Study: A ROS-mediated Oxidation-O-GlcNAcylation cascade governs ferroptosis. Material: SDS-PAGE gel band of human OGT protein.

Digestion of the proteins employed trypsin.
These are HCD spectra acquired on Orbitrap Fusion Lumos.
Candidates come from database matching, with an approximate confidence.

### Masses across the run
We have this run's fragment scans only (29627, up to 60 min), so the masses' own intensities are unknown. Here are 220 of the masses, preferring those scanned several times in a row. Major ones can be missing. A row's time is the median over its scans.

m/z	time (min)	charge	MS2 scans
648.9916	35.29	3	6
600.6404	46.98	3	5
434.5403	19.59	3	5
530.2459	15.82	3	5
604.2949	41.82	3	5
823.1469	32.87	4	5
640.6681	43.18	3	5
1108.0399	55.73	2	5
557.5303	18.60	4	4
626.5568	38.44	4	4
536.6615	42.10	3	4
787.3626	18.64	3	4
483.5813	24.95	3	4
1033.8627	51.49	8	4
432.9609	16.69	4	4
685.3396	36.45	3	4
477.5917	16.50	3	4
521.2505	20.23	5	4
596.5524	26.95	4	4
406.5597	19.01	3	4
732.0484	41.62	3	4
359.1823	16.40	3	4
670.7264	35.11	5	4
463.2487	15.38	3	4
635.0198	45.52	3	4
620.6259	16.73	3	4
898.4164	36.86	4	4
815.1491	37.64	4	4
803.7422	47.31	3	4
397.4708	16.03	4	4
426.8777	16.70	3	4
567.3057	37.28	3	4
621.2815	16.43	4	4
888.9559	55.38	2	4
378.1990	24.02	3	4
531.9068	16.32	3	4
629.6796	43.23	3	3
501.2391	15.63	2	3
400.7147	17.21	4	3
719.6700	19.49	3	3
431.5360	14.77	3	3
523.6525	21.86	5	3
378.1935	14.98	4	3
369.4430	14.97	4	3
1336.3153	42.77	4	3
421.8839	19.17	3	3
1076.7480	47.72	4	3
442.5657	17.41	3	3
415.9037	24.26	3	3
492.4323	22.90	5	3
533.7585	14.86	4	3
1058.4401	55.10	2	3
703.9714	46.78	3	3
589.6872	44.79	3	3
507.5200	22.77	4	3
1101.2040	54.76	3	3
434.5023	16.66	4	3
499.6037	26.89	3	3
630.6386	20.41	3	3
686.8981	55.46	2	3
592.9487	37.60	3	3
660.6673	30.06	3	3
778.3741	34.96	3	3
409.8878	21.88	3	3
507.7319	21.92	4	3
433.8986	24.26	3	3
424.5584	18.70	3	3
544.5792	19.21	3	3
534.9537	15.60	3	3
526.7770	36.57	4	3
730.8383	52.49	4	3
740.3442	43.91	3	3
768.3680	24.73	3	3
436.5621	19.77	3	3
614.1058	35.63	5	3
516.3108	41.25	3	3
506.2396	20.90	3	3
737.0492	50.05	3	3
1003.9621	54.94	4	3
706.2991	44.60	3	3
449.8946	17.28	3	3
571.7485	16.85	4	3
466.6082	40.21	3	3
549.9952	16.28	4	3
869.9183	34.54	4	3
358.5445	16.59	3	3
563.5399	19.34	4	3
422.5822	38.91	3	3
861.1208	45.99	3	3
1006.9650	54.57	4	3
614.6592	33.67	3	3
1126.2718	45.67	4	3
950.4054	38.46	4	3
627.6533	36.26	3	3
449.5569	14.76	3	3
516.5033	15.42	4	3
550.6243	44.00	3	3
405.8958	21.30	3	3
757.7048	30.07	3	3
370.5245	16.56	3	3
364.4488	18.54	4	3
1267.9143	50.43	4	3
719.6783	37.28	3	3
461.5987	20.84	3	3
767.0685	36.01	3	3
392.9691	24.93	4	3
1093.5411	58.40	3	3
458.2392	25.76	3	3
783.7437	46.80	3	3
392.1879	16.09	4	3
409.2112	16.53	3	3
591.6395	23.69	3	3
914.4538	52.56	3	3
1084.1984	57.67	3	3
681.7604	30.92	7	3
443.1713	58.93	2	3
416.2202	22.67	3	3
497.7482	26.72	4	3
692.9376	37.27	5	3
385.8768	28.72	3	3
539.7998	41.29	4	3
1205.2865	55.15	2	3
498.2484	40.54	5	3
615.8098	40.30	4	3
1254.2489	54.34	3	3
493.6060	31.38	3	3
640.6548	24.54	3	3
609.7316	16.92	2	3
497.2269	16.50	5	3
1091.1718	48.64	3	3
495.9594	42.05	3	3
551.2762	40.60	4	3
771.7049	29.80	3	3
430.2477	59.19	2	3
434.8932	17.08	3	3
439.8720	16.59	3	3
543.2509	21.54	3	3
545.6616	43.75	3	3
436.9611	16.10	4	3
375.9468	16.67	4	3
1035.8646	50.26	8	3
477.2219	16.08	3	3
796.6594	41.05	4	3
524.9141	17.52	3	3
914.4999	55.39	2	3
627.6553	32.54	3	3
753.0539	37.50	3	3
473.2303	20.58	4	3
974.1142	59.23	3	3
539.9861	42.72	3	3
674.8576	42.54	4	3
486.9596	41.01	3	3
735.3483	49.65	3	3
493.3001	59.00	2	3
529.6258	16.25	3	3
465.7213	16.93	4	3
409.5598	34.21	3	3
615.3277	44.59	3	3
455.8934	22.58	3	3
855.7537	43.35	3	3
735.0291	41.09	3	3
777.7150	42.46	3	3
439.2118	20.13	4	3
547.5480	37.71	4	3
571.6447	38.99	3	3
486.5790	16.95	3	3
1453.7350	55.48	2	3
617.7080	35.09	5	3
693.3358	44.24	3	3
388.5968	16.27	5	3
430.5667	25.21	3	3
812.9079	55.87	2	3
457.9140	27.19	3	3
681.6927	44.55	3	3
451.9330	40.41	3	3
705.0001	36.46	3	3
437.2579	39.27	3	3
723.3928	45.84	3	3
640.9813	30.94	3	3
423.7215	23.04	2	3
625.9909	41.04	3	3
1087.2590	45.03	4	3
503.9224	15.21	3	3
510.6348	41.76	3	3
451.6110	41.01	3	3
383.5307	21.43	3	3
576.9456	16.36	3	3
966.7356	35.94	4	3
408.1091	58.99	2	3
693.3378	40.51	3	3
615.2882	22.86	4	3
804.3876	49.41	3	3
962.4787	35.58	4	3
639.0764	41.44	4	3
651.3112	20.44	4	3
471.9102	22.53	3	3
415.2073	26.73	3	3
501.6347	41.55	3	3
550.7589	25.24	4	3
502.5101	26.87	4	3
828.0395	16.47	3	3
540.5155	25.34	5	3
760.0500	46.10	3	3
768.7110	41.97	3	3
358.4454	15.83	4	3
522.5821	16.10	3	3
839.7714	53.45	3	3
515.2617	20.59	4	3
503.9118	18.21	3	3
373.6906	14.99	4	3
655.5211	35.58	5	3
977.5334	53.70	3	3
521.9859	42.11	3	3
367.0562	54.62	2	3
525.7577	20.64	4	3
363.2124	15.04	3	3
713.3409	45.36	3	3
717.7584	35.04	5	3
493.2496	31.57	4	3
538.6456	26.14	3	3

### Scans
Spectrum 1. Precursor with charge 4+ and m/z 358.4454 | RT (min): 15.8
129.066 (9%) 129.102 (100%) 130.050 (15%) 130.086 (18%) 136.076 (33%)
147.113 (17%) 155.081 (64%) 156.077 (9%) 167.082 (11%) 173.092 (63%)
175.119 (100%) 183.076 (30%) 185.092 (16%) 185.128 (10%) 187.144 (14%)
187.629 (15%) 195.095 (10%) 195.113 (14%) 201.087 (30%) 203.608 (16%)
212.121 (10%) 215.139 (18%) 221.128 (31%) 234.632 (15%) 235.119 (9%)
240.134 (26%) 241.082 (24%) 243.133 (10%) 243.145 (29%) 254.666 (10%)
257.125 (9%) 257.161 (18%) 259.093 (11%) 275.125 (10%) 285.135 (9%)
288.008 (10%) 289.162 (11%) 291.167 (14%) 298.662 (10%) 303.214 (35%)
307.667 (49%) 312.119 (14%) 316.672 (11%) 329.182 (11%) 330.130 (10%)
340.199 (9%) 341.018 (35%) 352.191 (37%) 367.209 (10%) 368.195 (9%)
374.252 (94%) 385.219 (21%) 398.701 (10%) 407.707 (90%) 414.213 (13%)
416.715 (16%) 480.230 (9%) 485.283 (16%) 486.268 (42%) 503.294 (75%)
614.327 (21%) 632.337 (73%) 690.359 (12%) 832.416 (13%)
Likeliest peptide: KQQTLEAEEAKR
Confidence in the match: secure
Source protein: Drebrin (DBN1, Q16643)
What each peak is: 175.119 is y1, 303.214 is y2, 374.252 is y3, 187.629 is y3++, 503.294 is y4, 632.337 is y5, 316.672 is y5++, 352.191 is y6++, 832.416 is y7, 416.715 is y7++, 257.161 is b2, 385.219 is b3, 486.268 is b4, 485.283 is y4-H2O, 243.145 is y4-H2O++, 614.327 is y5-H2O, 307.667 is y5-H2O++, 407.707 is y7-H2O++, 240.134 is b2-NH3, 367.209 is b3-H2O, 368.195 is b3-NH3, 234.632 is b4-H2O++, 173.092 is int. EA-CO, 183.076 is int. EA-H2O, 187.144 is int. TL-CO, 201.087 is int. EA, 215.139 is int. TL, 241.082 is int. EE-H2O, 243.133 is int. LE, 257.125 is int. QQ, 259.093 is int. EE, 312.119 is int. EAE-H2O, 329.182 is int. EAK, 330.130 is int. EAE

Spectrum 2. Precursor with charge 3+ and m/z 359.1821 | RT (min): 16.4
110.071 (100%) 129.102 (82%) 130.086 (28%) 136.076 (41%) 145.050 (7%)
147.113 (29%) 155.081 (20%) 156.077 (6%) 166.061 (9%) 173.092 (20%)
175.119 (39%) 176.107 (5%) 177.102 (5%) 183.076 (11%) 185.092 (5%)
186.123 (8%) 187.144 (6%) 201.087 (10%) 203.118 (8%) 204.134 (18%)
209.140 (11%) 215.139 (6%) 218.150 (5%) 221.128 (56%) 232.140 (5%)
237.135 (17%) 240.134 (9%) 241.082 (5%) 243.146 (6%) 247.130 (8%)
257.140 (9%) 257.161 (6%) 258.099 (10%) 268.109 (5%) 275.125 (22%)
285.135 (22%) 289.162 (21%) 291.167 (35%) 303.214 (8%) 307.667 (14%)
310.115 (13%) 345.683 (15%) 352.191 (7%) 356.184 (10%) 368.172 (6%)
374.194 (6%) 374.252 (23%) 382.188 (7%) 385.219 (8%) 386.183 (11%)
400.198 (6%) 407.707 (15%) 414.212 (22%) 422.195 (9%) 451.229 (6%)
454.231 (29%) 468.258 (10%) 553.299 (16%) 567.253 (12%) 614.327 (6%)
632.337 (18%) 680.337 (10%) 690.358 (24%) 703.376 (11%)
Likeliest peptide: TFHHVYSGK
Confidence in the match: secure
Source protein: Nucleolar RNA helicase 2 (DDX21, Q9NR30)
What each peak is: 147.113 is y1, 204.134 is y2, 291.167 is y3, 454.231 is y4, 553.299 is y5, 690.358 is y6, 345.683 is y6++, 414.212 is y7++, 386.183 is b3, 129.102 is y1-H2O, 130.086 is y1-NH3, 186.123 is y2-H2O, 368.172 is b3-H2O, 221.128 is a2, 209.140 is int. HV-CO, 237.135 is int. HV, 247.130 is int. HH-CO, 257.140 is int. FH-CO, 275.125 is int. HH, 285.135 is int. FH, 374.194 is int. HHV, 400.198 is int. HVY, 422.195 is int. FHH, 110.071 is Imm-H, 136.076 is Imm-Y
Another precursor seems to contribute: KQQTLEAEEAKR (4+, m/z 358.45): 175.119 is y1, 257.161 is b2, 303.214 is y2, 374.252 is y3, 385.219 is b3, 632.337 is y5, 703.376 is y6

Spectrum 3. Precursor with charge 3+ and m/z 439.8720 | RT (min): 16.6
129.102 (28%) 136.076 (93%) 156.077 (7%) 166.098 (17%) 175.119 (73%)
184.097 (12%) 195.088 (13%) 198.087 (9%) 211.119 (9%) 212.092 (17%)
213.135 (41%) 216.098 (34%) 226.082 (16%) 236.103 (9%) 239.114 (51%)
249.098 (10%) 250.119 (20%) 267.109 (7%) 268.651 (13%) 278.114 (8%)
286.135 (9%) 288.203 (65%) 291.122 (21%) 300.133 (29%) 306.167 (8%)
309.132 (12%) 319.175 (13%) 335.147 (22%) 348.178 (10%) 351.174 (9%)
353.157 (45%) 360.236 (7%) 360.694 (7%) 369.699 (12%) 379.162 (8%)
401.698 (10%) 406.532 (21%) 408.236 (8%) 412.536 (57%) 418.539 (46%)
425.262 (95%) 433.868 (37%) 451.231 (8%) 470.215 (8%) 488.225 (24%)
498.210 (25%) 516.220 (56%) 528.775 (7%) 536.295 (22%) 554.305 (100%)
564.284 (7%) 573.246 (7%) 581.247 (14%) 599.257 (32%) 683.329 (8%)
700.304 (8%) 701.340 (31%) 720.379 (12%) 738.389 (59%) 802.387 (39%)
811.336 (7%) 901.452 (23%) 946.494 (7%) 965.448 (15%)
Likeliest peptide: HTNYTM[Oxidation]EHIR
Confidence in the match: secure
Source protein: Alpha-actinin-4 (ACTN4, O43707) (or a close relative)
What each peak is: 175.119 is y1, 288.203 is y2, 425.262 is y3, 213.135 is y3++, 554.305 is y4, 701.340 is y5, 351.174 is y5++, 802.387 is y6, 401.698 is y6++, 965.448 is y7, 239.114 is b2, 353.157 is b3, 516.220 is b4, 408.236 is y3-NH3, 536.295 is y4-H2O, 268.651 is y4-H2O++, 683.329 is y5-H2O, 319.175 is y5-CH4SO++, 738.389 is y6-CH4SO, 369.699 is y6-CH4SO++, 901.452 is y7-CH4SO, 335.147 is b3-H2O, 498.210 is b4-H2O, 599.257 is b5-H2O, 300.133 is b5-H2O++, 700.304 is b6-CH4SO, 211.119 is a2, 488.225 is a4, 418.539 is precursor-CH4SO+++, 433.868 is precursor-H2O+++, 198.087 is int. TN-H2O, 216.098 is int. TN, 249.098 is int. EH-H2O, 250.119 is int. NY-CO, 267.109 is int. EH, 278.114 is int. NY, 379.162 is int. TNY, 136.076 is Imm-Y

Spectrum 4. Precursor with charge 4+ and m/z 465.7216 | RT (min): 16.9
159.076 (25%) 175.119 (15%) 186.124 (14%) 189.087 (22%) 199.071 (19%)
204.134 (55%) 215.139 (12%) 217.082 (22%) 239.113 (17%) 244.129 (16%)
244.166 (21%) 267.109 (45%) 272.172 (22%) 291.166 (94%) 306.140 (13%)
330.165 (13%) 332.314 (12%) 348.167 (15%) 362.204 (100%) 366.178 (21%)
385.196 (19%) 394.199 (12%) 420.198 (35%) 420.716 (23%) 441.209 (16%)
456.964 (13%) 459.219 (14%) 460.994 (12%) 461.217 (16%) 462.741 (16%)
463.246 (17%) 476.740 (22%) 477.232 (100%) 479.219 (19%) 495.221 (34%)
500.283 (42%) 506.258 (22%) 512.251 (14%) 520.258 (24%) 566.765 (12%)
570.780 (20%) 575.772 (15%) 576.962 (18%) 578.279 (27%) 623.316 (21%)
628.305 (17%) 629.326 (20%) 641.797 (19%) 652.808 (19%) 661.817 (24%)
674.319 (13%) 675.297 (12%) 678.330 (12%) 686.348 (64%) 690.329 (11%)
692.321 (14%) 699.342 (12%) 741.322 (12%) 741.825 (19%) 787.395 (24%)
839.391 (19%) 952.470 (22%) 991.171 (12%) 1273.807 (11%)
Likeliest peptide: HEVEKSEISENTDASGK
Confidence in the match: secure
Source protein: LIM domain and actin-binding protein 1 (LIMA1, Q9UHB6)
What each peak is: 204.134 is y2, 291.166 is y3, 362.204 is y4, 477.232 is y5, 578.279 is y6, 692.321 is y7, 575.772 is y11++, 267.109 is b2, 366.178 is b3, 495.221 is b4, 623.316 is b5, 839.391 is b7, 420.198 is b7++, 952.470 is b8, 476.740 is b8++, 520.258 is b9++, 641.797 is b11++, 186.124 is y2-H2O, 459.219 is y5-H2O, 674.319 is y7-H2O, 675.297 is y7-NH3, 566.765 is y11-H2O++, 348.167 is b3-H2O, 741.322 is b13-NH3++, 239.113 is a2, 461.217 is precursor-H2O++++, 159.076 is int. AS, 189.087 is int. SE-CO, 199.071 is int. SE-H2O, 217.082 is int. SE, 330.165 is int. SEI, 741.825 is b13-NH3++ isotope

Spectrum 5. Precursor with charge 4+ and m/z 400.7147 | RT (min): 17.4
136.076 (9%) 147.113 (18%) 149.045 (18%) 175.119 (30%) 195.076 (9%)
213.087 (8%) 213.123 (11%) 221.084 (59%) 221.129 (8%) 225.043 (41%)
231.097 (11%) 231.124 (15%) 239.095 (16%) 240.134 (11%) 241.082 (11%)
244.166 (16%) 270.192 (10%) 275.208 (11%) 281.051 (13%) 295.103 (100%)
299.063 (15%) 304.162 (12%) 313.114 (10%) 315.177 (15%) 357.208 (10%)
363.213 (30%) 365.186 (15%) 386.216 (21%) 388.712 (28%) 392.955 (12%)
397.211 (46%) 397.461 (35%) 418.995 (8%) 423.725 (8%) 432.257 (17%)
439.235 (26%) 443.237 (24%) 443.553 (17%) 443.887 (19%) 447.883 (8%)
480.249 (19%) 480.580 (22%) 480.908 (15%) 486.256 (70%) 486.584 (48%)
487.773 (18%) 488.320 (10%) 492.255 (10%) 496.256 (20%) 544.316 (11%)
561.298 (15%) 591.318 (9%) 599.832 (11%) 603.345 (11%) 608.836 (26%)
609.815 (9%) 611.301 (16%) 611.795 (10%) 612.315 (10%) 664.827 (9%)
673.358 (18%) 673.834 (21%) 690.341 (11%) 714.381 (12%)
Likeliest peptide: LKHTENTFSRPGGR
Confidence in the match: secure
Source protein: Caldesmon (CALD1, Q05682)
What each peak is: 175.119 is y1, 386.216 is y4, 315.177 is y6++, 388.712 is y7++, 439.235 is y8++, 496.256 is y9++, 611.301 is y11++, 612.315 is y6-NH3, 591.318 is b5-H2O

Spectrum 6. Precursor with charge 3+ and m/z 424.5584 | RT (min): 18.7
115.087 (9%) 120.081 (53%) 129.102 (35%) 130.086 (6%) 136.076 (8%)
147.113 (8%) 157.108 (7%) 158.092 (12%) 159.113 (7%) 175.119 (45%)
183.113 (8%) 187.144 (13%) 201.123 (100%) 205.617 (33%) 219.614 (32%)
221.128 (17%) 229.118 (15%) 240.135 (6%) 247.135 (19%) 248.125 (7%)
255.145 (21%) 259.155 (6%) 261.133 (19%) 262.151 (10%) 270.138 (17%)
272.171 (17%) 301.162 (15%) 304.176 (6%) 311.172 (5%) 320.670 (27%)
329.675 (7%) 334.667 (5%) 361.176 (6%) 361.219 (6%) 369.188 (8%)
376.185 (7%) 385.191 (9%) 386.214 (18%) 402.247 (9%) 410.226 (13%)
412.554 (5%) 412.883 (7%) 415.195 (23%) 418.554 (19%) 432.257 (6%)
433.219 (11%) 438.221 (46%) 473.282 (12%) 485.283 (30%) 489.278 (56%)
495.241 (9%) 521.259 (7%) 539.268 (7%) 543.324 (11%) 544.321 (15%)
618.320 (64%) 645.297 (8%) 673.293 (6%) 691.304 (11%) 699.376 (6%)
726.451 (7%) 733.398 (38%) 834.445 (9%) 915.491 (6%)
Likeliest peptide: RSGHTFTVNPR
Confidence in the match: secure
Source protein: Phostensin (PPP1R18, Q6NYC8)
What each peak is: 175.119 is y1, 272.171 is y2, 386.214 is y3, 485.283 is y4, 733.398 is y6, 834.445 is y7, 301.162 is b3, 438.221 is b4, 219.614 is b4++, 539.268 is b5, 270.138 is b5++, 157.108 is y1-H2O, 158.092 is y1-NH3, 255.145 is y2-NH3, 369.188 is y3-NH3, 521.259 is b5-H2O, 261.133 is b5-H2O++, 334.667 is b6-H2O++, 385.191 is b7-H2O++, 410.226 is a4, 418.554 is precursor-H2O+++, 311.172 is int. VNP, 120.081 is Imm-F

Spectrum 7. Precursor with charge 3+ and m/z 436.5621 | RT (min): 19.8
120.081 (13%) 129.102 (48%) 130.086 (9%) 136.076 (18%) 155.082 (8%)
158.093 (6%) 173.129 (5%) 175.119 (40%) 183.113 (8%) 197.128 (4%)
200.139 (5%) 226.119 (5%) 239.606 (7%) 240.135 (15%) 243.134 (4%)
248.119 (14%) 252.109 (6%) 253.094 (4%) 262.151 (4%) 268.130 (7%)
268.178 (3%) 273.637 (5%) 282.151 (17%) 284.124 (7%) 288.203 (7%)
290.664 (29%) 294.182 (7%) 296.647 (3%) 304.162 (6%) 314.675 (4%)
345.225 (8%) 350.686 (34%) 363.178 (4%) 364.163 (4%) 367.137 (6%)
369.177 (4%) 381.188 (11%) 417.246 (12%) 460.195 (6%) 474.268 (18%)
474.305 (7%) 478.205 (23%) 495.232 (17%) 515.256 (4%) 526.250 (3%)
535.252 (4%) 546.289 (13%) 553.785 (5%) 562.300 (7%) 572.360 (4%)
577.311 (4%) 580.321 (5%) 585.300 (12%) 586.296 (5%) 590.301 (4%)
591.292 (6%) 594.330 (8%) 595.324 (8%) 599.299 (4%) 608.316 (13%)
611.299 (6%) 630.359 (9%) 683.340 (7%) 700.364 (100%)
Likeliest peptide: KDHNIPGELER
Confidence in the match: secure
Source protein: Myosin-10 (MYH10, P35580)
What each peak is: 175.119 is y1, 304.162 is y2, 417.246 is y3, 546.289 is y4, 700.364 is y6, 350.686 is y6++, 381.188 is b3, 495.232 is b4, 248.119 is b4++, 608.316 is b5, 158.093 is y1-NH3, 585.300 is y5-H2O, 683.340 is y6-NH3, 226.119 is b2-H2O, 363.178 is b3-H2O, 364.163 is b3-NH3, 478.205 is b4-NH3, 239.606 is b4-NH3++, 591.292 is b5-NH3, 580.321 is a5, 155.082 is int. PG, 243.134 is int. EL, 252.109 is int. HN, 253.094 is int. DH, 284.124 is int. PGE, 367.137 is int. DHN, 526.250 is int. PGELE

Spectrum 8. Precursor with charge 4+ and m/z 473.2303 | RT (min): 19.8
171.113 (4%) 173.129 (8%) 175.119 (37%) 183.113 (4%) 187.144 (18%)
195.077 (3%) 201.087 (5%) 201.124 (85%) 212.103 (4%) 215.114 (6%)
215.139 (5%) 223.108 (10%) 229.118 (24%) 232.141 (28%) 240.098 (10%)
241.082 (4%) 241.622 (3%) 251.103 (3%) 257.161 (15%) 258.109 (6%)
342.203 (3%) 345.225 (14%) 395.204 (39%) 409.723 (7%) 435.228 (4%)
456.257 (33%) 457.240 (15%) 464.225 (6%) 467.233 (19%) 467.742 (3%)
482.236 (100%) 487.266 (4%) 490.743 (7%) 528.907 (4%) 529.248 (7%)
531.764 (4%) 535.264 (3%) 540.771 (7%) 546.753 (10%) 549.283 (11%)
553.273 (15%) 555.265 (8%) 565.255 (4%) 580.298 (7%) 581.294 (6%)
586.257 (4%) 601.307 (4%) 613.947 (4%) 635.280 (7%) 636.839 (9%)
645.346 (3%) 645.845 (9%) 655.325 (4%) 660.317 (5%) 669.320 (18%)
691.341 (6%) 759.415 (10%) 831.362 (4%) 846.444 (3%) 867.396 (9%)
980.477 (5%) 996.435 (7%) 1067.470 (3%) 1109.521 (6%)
Likeliest peptide: DIIDKQHTEQEASYGR
Confidence in the match: secure
Source protein: Unconventional myosin-Id (MYO1D, O94832)
What each peak is: 175.119 is y1, 232.141 is y2, 395.204 is y3, 482.236 is y4, 241.622 is y4++, 553.273 is y5, 229.118 is b2, 342.203 is b3, 540.771 is b9++, 669.320 is b11++, 215.114 is y2-NH3, 464.225 is y4-H2O, 535.264 is y5-H2O, 531.764 is b9-H2O++, 660.317 is b11-H2O++, 201.124 is a2, 201.087 is int. EA, 223.108 is int. SY-CO, 240.098 is int. EQ-H2O, 251.103 is int. SY, 257.161 is int. KQ, 258.109 is int. EQ

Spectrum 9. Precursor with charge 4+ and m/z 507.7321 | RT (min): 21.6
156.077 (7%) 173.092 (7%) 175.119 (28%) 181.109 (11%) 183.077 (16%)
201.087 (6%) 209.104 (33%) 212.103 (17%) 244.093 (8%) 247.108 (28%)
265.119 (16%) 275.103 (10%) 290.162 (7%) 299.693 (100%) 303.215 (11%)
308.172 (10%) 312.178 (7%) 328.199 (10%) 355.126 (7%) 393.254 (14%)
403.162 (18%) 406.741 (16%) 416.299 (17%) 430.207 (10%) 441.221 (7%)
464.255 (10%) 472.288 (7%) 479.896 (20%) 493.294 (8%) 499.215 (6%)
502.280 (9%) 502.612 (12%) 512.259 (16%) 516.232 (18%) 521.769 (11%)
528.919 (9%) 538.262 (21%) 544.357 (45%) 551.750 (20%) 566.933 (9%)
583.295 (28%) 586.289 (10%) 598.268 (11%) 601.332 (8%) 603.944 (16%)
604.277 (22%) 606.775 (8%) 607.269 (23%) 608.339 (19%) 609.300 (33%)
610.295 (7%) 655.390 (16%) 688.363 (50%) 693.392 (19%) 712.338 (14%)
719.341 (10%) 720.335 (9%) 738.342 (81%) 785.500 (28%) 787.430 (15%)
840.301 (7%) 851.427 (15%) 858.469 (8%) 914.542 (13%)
Likeliest peptide: EAENFHEEDDVDVRPAR
Confidence in the match: secure
Source protein: Nexilin (NEXN, Q0ZGT2)
What each peak is: 175.119 is y1, 299.693 is y5++, 406.741 is y7++, 464.255 is y8++, 521.769 is y9++, 586.289 is y10++, 719.341 is y12++, 479.896 is y12+++, 528.919 is y13+++, 566.933 is y14+++, 201.087 is b2, 183.077 is b2-H2O, 173.092 is a2

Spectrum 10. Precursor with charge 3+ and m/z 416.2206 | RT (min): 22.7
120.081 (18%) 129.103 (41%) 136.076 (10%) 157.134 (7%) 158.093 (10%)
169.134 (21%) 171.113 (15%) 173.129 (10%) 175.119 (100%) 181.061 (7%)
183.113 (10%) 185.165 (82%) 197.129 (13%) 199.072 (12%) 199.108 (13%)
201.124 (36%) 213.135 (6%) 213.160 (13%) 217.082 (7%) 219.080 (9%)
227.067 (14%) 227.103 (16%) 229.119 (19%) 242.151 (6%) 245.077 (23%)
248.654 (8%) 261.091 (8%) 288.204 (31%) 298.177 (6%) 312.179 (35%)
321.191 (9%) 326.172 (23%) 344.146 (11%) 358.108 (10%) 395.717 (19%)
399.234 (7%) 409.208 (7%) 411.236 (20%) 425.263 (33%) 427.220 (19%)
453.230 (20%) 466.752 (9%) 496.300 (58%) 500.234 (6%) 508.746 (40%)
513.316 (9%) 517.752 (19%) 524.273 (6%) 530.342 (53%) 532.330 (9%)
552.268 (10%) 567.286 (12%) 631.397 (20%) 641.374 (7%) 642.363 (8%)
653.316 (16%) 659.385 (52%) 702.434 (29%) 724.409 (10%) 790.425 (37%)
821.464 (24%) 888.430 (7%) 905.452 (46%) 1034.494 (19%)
Likeliest peptide: LVEDMENKIR
Confidence in the match: secure
Source protein: F-actin-capping protein subunit beta (CAPZB, P47756)
What each peak is: 175.119 is y1, 288.204 is y2, 530.342 is y4, 659.385 is y5, 790.425 is y6, 395.717 is y6++, 905.452 is y7, 453.230 is y7++, 1034.494 is y8, 517.752 is y8++, 567.286 is y9++, 213.160 is b2, 158.093 is y1-NH3, 513.316 is y4-NH3, 641.374 is y5-H2O, 642.363 is y5-NH3, 321.191 is y5-H2O++, 888.430 is y7-NH3, 508.746 is y8-H2O++, 185.165 is a2, 201.124 is int. VE-CO, 217.082 is int. ED-CO, 227.067 is int. ED-H2O, 229.119 is int. VE, 245.077 is int. ED, 261.091 is int. ME, 344.146 is int. VED

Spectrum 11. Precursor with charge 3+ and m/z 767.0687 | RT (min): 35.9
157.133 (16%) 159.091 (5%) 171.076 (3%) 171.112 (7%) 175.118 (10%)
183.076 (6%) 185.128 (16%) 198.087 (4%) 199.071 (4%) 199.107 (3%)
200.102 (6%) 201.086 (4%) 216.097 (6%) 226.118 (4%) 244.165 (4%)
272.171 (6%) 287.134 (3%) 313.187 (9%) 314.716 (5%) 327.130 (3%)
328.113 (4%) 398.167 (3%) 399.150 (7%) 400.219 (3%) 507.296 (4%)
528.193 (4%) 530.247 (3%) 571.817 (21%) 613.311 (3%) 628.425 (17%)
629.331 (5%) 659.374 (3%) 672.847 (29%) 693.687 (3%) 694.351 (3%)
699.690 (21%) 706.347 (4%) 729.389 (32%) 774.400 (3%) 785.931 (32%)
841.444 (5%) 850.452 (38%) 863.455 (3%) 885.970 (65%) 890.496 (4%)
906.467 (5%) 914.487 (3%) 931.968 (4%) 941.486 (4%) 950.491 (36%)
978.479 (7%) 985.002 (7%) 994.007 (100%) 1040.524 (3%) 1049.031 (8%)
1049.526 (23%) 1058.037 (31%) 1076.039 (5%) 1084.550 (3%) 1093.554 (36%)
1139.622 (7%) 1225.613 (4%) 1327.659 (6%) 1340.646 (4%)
Likeliest peptide: IAQSEAELISDEAQADLALRR
Confidence in the match: secure
Source protein: Unconventional myosin-VI (MYO6, Q9UM54)
What each peak is: 175.118 is y1, 628.425 is y5, 314.716 is y5++, 507.296 is y9++, 571.817 is y10++, 629.331 is y11++, 672.847 is y12++, 729.389 is y13++, 785.931 is y14++, 850.452 is y15++, 885.970 is y16++, 950.491 is y17++, 994.007 is y18++, 1058.037 is y19++, 1093.554 is y20++, 185.128 is b2, 313.187 is b3, 400.219 is b4, 1327.659 is y12-NH3, 841.444 is y15-H2O++, 941.486 is y17-H2O++, 985.002 is y18-H2O++, 1049.031 is y19-H2O++, 1049.526 is y19-NH3++, 1084.550 is y20-H2O++, 157.133 is a2, 183.076 is int. EA-H2O, 198.087 is int. QS-H2O, 200.102 is int. AQ, 201.086 is int. EA, 216.097 is int. QS, 287.134 is int. AQS

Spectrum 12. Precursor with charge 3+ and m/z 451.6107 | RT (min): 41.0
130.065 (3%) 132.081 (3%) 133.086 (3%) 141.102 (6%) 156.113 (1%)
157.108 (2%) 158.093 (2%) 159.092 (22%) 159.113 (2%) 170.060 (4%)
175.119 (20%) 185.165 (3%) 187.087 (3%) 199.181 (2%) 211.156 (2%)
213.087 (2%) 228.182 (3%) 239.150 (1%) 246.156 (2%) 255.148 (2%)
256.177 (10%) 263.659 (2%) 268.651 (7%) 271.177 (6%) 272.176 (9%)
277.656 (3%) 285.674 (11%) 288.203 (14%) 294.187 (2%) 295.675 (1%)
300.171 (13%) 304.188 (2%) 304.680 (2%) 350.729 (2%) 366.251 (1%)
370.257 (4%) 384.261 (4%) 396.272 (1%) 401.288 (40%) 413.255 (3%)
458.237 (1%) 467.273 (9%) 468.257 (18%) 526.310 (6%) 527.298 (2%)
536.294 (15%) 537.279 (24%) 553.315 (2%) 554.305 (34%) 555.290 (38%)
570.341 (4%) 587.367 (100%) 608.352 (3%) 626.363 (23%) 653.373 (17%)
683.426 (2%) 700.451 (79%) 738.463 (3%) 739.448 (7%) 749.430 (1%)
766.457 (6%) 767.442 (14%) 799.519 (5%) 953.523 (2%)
Likeliest peptide: RVPNSVLWLLR
Confidence in the match: secure
Source protein: UDP-N-acetylglucosamine--peptide N-acetylglucosaminyltransferase 110 kDa subunit (OGT, O15294)
What each peak is: 175.119 is y1, 288.203 is y2, 401.288 is y3, 587.367 is y4, 294.187 is y4++, 700.451 is y5, 350.729 is y5++, 799.519 is y6, 256.177 is b2, 467.273 is b4, 554.305 is b5, 277.656 is b5++, 653.373 is b6, 766.457 is b7, 157.108 is y1-H2O, 158.093 is y1-NH3, 271.177 is y2-NH3, 384.261 is y3-NH3, 570.341 is y4-NH3, 285.674 is y4-NH3++, 683.426 is y5-NH3, 239.150 is b2-NH3, 536.294 is b5-H2O, 537.279 is b5-NH3, 268.651 is b5-H2O++, 749.430 is b7-NH3, 468.257 is b8-NH3++, 228.182 is a2, 526.310 is a5, 738.463 is a7, 272.176 is int. LW-CO, 300.171 is int. LW, 413.255 is int. LWL, 159.092 is Imm-W

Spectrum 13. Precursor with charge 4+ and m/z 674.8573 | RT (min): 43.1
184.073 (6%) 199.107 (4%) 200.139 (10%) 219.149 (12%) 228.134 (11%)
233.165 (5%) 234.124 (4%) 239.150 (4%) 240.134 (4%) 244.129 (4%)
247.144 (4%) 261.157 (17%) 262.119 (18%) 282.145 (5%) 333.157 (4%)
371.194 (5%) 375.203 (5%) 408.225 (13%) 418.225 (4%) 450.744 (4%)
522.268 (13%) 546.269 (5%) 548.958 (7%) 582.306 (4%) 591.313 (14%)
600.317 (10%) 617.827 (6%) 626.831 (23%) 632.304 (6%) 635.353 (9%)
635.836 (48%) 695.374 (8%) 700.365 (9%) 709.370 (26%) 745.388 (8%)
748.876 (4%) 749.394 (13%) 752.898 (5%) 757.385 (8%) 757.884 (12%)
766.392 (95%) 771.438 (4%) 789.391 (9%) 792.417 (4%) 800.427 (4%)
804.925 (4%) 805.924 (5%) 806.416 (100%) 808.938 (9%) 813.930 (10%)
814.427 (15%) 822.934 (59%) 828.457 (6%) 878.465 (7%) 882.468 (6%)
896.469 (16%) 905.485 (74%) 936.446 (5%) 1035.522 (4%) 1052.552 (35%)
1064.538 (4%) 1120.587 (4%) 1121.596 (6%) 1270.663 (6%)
Likeliest peptide: KQKVEGTEPTTAFNLFVGNLNFNK
Confidence in the match: secure
Source protein: Nucleolin (NCL, P19338)
What each peak is: 261.157 is y2, 408.225 is y3, 522.268 is y4, 635.353 is y5, 749.394 is y6, 375.203 is y6++, 806.416 is y7, 905.485 is y8, 1052.552 is y9, 771.438 is b7, 450.744 is b8++, 600.317 is b11++, 1270.663 is b12, 635.836 is b12++, 709.370 is b13++, 766.392 is b14++, 822.934 is b15++, 548.958 is b15+++, 896.469 is b16++, 244.129 is y2-NH3, 789.391 is y7-NH3, 1035.522 is y9-NH3, 239.150 is b2-H2O, 240.134 is b2-NH3, 882.468 is b8-H2O, 591.313 is b11-H2O++, 626.831 is b12-H2O++, 700.365 is b13-H2O++, 757.385 is b14-H2O++, 757.884 is b14-NH3++, 813.930 is b15-H2O++, 814.427 is b15-NH3++, 199.107 is int. PT, 200.139 is int. NL-CO, 219.149 is int. FV-CO, 228.134 is int. NL, 234.124 is int. FN-CO, 247.144 is int. FV, 262.119 is int. FN, 333.157 is int. AFN, 371.194 is int. PTTA, 632.304 is int. PTTAFN

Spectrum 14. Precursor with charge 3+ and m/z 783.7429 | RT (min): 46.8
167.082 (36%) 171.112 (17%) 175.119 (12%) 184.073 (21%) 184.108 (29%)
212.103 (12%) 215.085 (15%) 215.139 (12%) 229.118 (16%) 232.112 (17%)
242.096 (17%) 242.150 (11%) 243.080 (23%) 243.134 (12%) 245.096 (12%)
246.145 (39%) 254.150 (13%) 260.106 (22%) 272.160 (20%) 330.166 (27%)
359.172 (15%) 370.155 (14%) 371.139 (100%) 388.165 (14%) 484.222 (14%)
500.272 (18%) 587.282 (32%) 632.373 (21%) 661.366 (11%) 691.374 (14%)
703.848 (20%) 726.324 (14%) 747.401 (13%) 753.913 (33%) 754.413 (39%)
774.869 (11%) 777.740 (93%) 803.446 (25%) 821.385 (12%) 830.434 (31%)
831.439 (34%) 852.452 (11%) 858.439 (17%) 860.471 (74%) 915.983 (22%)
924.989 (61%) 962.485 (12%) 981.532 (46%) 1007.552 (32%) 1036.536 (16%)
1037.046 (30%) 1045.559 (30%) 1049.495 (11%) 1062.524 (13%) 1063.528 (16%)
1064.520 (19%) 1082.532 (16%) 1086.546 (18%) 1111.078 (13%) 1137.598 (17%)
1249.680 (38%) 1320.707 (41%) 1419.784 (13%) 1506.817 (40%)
Likeliest peptide: QMQLENVSVALEFLDRESIK
Confidence in the match: secure
Source protein: Filamin-A (FLNA, P21333) (or a close relative)
What each peak is: 632.373 is y5, 747.401 is y6, 1007.552 is y8, 1249.680 is y10, 1320.707 is y11, 1419.784 is y12, 1506.817 is y13, 753.913 is y13++, 803.446 is y14++, 924.989 is y16++, 981.532 is y17++, 1045.559 is y18++, 1111.078 is y19++, 260.106 is b2, 388.165 is b3, 915.983 is y16-H2O++, 1037.046 is y18-NH3++, 242.096 is b2-H2O, 243.080 is b2-NH3, 370.155 is b3-H2O, 371.139 is b3-NH3, 484.222 is b4-NH3, 726.324 is b6-H2O, 1082.532 is b10-H2O, 232.112 is a2, 777.740 is precursor-H2O+++, 171.112 is int. VA, 215.139 is int. LE-CO, 229.118 is int. LD, 242.150 is int. QL, 243.134 is int. LE, 330.166 is int. ESI, 754.413 is y13++ isotope

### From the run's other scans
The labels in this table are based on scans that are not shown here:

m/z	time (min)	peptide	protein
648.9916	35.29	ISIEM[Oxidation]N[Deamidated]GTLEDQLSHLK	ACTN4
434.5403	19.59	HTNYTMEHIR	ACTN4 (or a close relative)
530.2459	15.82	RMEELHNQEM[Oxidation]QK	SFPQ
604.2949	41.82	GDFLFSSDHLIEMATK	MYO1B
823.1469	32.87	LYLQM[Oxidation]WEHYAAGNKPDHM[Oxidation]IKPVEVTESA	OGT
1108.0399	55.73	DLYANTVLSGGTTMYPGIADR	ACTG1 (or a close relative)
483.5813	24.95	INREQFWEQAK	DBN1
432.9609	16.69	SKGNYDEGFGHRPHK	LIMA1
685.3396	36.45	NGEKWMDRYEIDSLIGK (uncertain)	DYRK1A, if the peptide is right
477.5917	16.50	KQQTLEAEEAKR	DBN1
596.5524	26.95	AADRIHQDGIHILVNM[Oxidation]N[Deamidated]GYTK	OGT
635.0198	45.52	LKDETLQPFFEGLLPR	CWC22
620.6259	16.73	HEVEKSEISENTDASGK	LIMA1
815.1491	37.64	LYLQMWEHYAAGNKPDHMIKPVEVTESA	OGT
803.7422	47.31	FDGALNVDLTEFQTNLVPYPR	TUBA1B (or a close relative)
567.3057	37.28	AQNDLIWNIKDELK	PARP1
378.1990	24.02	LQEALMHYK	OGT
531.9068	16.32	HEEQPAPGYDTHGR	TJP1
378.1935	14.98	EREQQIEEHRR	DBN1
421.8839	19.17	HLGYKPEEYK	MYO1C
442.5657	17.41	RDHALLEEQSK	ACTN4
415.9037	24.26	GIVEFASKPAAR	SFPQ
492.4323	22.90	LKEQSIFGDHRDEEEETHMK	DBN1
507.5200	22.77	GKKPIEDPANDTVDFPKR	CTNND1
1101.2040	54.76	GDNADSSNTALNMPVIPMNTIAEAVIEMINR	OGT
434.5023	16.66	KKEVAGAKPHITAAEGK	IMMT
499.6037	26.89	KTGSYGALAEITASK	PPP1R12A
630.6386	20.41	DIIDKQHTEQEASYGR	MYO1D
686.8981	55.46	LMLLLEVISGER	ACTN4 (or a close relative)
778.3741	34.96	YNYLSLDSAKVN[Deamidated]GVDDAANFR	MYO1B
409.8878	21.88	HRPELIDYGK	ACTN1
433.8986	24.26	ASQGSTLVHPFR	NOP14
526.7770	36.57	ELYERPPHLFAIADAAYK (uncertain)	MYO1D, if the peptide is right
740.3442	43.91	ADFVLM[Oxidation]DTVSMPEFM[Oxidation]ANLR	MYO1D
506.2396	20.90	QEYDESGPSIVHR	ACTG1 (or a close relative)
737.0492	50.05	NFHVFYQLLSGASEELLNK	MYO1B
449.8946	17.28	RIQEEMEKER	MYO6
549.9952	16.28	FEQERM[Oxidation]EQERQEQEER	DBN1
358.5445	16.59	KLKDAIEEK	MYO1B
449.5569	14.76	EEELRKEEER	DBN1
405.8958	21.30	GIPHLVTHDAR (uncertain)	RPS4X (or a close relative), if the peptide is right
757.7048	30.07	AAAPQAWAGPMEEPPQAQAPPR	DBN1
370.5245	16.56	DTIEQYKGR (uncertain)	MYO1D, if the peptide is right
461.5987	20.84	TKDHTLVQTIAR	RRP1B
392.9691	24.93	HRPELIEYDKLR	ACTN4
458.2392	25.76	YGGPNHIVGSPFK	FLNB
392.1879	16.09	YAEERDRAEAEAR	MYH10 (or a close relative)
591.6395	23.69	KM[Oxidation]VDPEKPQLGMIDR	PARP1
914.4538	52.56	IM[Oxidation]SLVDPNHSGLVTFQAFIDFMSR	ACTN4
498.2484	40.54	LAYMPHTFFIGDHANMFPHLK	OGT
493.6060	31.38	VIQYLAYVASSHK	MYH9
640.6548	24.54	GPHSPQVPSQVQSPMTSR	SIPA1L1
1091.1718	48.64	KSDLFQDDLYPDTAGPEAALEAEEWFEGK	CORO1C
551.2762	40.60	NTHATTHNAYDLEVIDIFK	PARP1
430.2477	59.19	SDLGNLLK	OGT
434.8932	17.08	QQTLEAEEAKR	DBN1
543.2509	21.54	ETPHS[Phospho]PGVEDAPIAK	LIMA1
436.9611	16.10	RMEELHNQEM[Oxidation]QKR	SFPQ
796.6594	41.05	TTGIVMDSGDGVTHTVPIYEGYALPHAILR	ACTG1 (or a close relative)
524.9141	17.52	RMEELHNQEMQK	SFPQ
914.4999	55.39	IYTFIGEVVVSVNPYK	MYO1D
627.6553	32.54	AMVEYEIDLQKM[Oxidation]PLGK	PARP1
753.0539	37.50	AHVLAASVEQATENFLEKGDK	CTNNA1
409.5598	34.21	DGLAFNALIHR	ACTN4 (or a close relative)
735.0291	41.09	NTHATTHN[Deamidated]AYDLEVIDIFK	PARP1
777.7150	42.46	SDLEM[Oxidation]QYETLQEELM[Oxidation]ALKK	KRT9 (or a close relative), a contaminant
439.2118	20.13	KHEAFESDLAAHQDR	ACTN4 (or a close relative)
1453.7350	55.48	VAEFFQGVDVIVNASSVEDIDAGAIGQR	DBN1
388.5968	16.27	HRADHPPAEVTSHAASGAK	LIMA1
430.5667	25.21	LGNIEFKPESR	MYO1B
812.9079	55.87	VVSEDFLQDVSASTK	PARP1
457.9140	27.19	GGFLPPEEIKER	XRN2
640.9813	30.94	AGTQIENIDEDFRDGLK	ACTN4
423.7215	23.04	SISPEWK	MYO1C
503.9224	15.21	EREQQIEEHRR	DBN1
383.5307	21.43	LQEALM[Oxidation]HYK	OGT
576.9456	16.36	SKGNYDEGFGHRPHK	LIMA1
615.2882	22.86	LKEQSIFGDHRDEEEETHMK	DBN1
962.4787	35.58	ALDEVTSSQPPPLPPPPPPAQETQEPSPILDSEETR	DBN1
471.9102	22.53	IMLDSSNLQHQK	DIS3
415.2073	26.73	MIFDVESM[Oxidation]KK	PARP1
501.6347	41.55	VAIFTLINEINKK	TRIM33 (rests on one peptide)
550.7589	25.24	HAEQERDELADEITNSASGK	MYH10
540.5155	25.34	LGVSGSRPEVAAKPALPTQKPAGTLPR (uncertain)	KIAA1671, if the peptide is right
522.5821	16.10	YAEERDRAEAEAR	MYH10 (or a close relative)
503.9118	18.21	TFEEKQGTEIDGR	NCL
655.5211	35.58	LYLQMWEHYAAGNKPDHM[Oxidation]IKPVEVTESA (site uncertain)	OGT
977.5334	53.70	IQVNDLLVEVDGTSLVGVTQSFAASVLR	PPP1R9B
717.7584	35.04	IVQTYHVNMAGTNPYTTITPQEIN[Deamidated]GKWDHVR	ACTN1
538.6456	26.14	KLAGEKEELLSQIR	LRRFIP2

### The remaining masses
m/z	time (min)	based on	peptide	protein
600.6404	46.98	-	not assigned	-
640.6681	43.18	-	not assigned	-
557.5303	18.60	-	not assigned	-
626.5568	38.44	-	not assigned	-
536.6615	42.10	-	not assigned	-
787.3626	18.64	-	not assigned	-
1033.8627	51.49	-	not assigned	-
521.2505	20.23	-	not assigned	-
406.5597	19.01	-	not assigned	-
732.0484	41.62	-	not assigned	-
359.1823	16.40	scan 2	TFHHVYSGK	DDX21
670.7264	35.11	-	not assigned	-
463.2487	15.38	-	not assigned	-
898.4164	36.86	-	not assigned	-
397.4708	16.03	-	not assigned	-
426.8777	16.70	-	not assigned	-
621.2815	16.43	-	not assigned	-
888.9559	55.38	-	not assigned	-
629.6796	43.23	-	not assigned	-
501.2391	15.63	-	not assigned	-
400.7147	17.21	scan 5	LKHTENTFSRPGGR	CALD1
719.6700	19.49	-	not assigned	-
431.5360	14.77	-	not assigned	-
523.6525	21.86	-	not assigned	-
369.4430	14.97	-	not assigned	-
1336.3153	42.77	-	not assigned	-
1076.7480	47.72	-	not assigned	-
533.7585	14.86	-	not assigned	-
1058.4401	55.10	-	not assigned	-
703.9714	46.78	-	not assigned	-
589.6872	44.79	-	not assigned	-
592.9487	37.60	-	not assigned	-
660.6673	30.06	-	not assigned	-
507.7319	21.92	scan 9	EAENFHEEDDVDVRPAR	NEXN
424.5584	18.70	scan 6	RSGHTFTVNPR	PPP1R18
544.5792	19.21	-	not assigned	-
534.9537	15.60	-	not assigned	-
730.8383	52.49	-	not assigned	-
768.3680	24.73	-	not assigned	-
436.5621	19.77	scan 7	KDHNIPGELER	MYH10
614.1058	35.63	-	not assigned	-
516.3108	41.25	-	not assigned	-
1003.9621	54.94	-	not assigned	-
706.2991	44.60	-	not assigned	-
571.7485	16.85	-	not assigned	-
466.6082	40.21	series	probably a PEG-type polymer or detergent, in a series 44.026 Da apart in neutral mass	-
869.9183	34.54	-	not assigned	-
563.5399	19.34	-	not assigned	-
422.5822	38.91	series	probably a PEG-type polymer or detergent, in a series 44.026 Da apart in neutral mass	-
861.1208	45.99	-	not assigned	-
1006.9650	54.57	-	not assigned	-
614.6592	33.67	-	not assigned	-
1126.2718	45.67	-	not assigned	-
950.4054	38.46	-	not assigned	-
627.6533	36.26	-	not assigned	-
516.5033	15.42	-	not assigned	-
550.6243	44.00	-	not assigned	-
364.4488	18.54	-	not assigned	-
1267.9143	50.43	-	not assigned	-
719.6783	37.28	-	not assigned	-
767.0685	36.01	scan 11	IAQSEAELISDEAQADLALRR	MYO6
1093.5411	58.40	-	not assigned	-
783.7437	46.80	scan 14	QMQLENVSVALEFLDRESIK	FLNA (or a close relative)
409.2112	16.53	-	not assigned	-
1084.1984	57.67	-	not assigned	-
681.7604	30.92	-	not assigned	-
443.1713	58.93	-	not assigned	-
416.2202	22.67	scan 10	LVEDMENKIR	CAPZB
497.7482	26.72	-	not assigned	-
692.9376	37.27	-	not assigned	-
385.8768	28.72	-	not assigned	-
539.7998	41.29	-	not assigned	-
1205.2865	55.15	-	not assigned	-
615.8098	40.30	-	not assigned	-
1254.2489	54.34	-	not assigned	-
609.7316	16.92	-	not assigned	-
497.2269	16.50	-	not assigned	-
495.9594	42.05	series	probably a PEG-type polymer or detergent, in a series 44.026 Da apart in neutral mass	-
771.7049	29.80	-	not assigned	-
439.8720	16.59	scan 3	HTNYTM[Oxidation]EHIR	ACTN4 (or a close relative)
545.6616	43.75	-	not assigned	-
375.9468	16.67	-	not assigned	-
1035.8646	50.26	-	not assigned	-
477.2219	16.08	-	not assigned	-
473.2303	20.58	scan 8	DIIDKQHTEQEASYGR	MYO1D
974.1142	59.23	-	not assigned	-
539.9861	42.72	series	probably a PEG-type polymer or detergent, in a series 44.026 Da apart in neutral mass	-
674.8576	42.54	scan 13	KQKVEGTEPTTAFNLFVGNLNFNK	NCL
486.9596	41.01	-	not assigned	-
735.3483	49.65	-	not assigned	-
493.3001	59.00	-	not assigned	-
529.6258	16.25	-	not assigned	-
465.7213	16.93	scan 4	HEVEKSEISENTDASGK	LIMA1
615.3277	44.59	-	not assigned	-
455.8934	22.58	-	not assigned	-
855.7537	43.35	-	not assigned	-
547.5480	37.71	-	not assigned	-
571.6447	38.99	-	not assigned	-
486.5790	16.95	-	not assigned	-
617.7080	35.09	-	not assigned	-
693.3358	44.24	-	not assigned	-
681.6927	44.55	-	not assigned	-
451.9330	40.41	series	probably a PEG-type polymer or detergent, in a series 44.026 Da apart in neutral mass	-
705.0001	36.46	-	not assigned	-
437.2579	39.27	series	probably a PEG-type polymer or detergent, in a series 44.026 Da apart in neutral mass	-
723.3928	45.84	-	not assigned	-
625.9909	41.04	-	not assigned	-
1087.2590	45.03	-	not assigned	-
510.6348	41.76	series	probably a PEG-type polymer or detergent, in a series 44.026 Da apart in neutral mass	-
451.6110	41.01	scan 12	RVPNSVLWLLR	OGT
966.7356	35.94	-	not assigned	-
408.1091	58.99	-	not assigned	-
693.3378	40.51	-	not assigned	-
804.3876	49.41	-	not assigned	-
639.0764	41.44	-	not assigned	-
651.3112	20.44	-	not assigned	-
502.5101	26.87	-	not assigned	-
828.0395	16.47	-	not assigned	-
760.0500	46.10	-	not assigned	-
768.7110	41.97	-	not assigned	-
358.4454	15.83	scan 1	KQQTLEAEEAKR	DBN1
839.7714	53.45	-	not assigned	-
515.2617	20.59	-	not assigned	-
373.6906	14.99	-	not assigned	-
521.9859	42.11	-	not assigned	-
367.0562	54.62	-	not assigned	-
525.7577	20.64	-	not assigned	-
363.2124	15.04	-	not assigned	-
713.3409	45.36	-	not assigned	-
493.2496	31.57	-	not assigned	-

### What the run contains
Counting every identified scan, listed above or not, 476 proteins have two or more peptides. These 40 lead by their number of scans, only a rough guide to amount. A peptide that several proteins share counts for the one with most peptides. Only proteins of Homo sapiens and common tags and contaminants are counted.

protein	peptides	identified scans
UDP-N-acetylglucosamine--peptide N-acetylglucosaminyltransferase 110 kDa subunit (OGT, O15294)	129	612
Unconventional myosin-Id (MYO1D, O94832)	62	233
Drebrin (DBN1, Q16643)	48	216
Myosin-10 (MYH10, P35580)	108	209
Alpha-actinin-4 (ACTN4, O43707)	66	207
Unconventional myosin-Ic (MYO1C, O00159)	74	193
LIM domain and actin-binding protein 1 (LIMA1, Q9UHB6)	54	172
Poly [ADP-ribose] polymerase 1 (PARP1, P09874)	51	155
Spectrin alpha chain, non-erythrocytic 1 (SPTAN1, Q13813)	106	146
Unconventional myosin-Ib (MYO1B, O43795)	48	117
Myosin-9 (MYH9, P35579)	81	115
Spectrin beta chain, non-erythrocytic 1 (SPTBN1, Q01082)	65	89
Host cell factor 1 (HCFC1, P51610)	40	87
Alpha-actinin-1 (ACTN1, P12814)	37	85
Splicing factor, proline- and glutamine-rich (SFPQ, P23246)	35	81
Nucleolin (NCL, P19338)	27	80
Unconventional myosin-VI (MYO6, Q9UM54)	44	71
Actin, cytoplasmic 2 (ACTG1, P63261) (or a close relative)	26	65
Filamin-A (FLNA, P21333)	48	62
Nucleolar RNA helicase 2 (DDX21, Q9NR30)	37	61
Unconventional myosin-Ie (MYO1E, Q12965)	37	57
Heterogeneous nuclear ribonucleoprotein U (HNRNPU, Q00839)	29	54
Protein phosphatase 1 regulatory subunit 12A (PPP1R12A, O14974)	37	52
Tight junction protein 1 (TJP1, Q07157)	36	50
Catenin alpha-1 (CTNNA1, P35221)	26	48
Protein flightless-1 homolog (FLII, Q13045)	31	43
RNA cytidine acetyltransferase (NAT10, Q9H0A0)	28	43
Elongation factor 2 (EEF2, P13639)	23	42
LIM domain only protein 7 (LMO7, Q8WWI1)	34	41
Interleukin enhancer-binding factor 3 (ILF3, Q12906)	24	38
Unconventional myosin-XVIIIa (MYO18A, Q92614)	32	37
ATP-dependent RNA helicase DHX15 (DHX15, O43143)	23	37
Filamin-B (FLNB, O75369)	33	36
Plakophilin-2 (PKP2, Q99959)	26	36
Dedicator of cytokinesis protein 7 (DOCK7, Q96N67)	27	35
Keratin, type II cytoskeletal 1 (KRT1, P04264), a common contaminant	26	34
Matrin-3 (MATR3, P43243)	25	34
Heterogeneous nuclear ribonucleoprotein U-like protein 1 (HNRNPUL1, Q9BUJ2)	16	34
General transcription factor II-I (GTF2I, P78347)	24	33
Nck-associated protein 1 (NCKAP1, Q9Y2A7)	22	33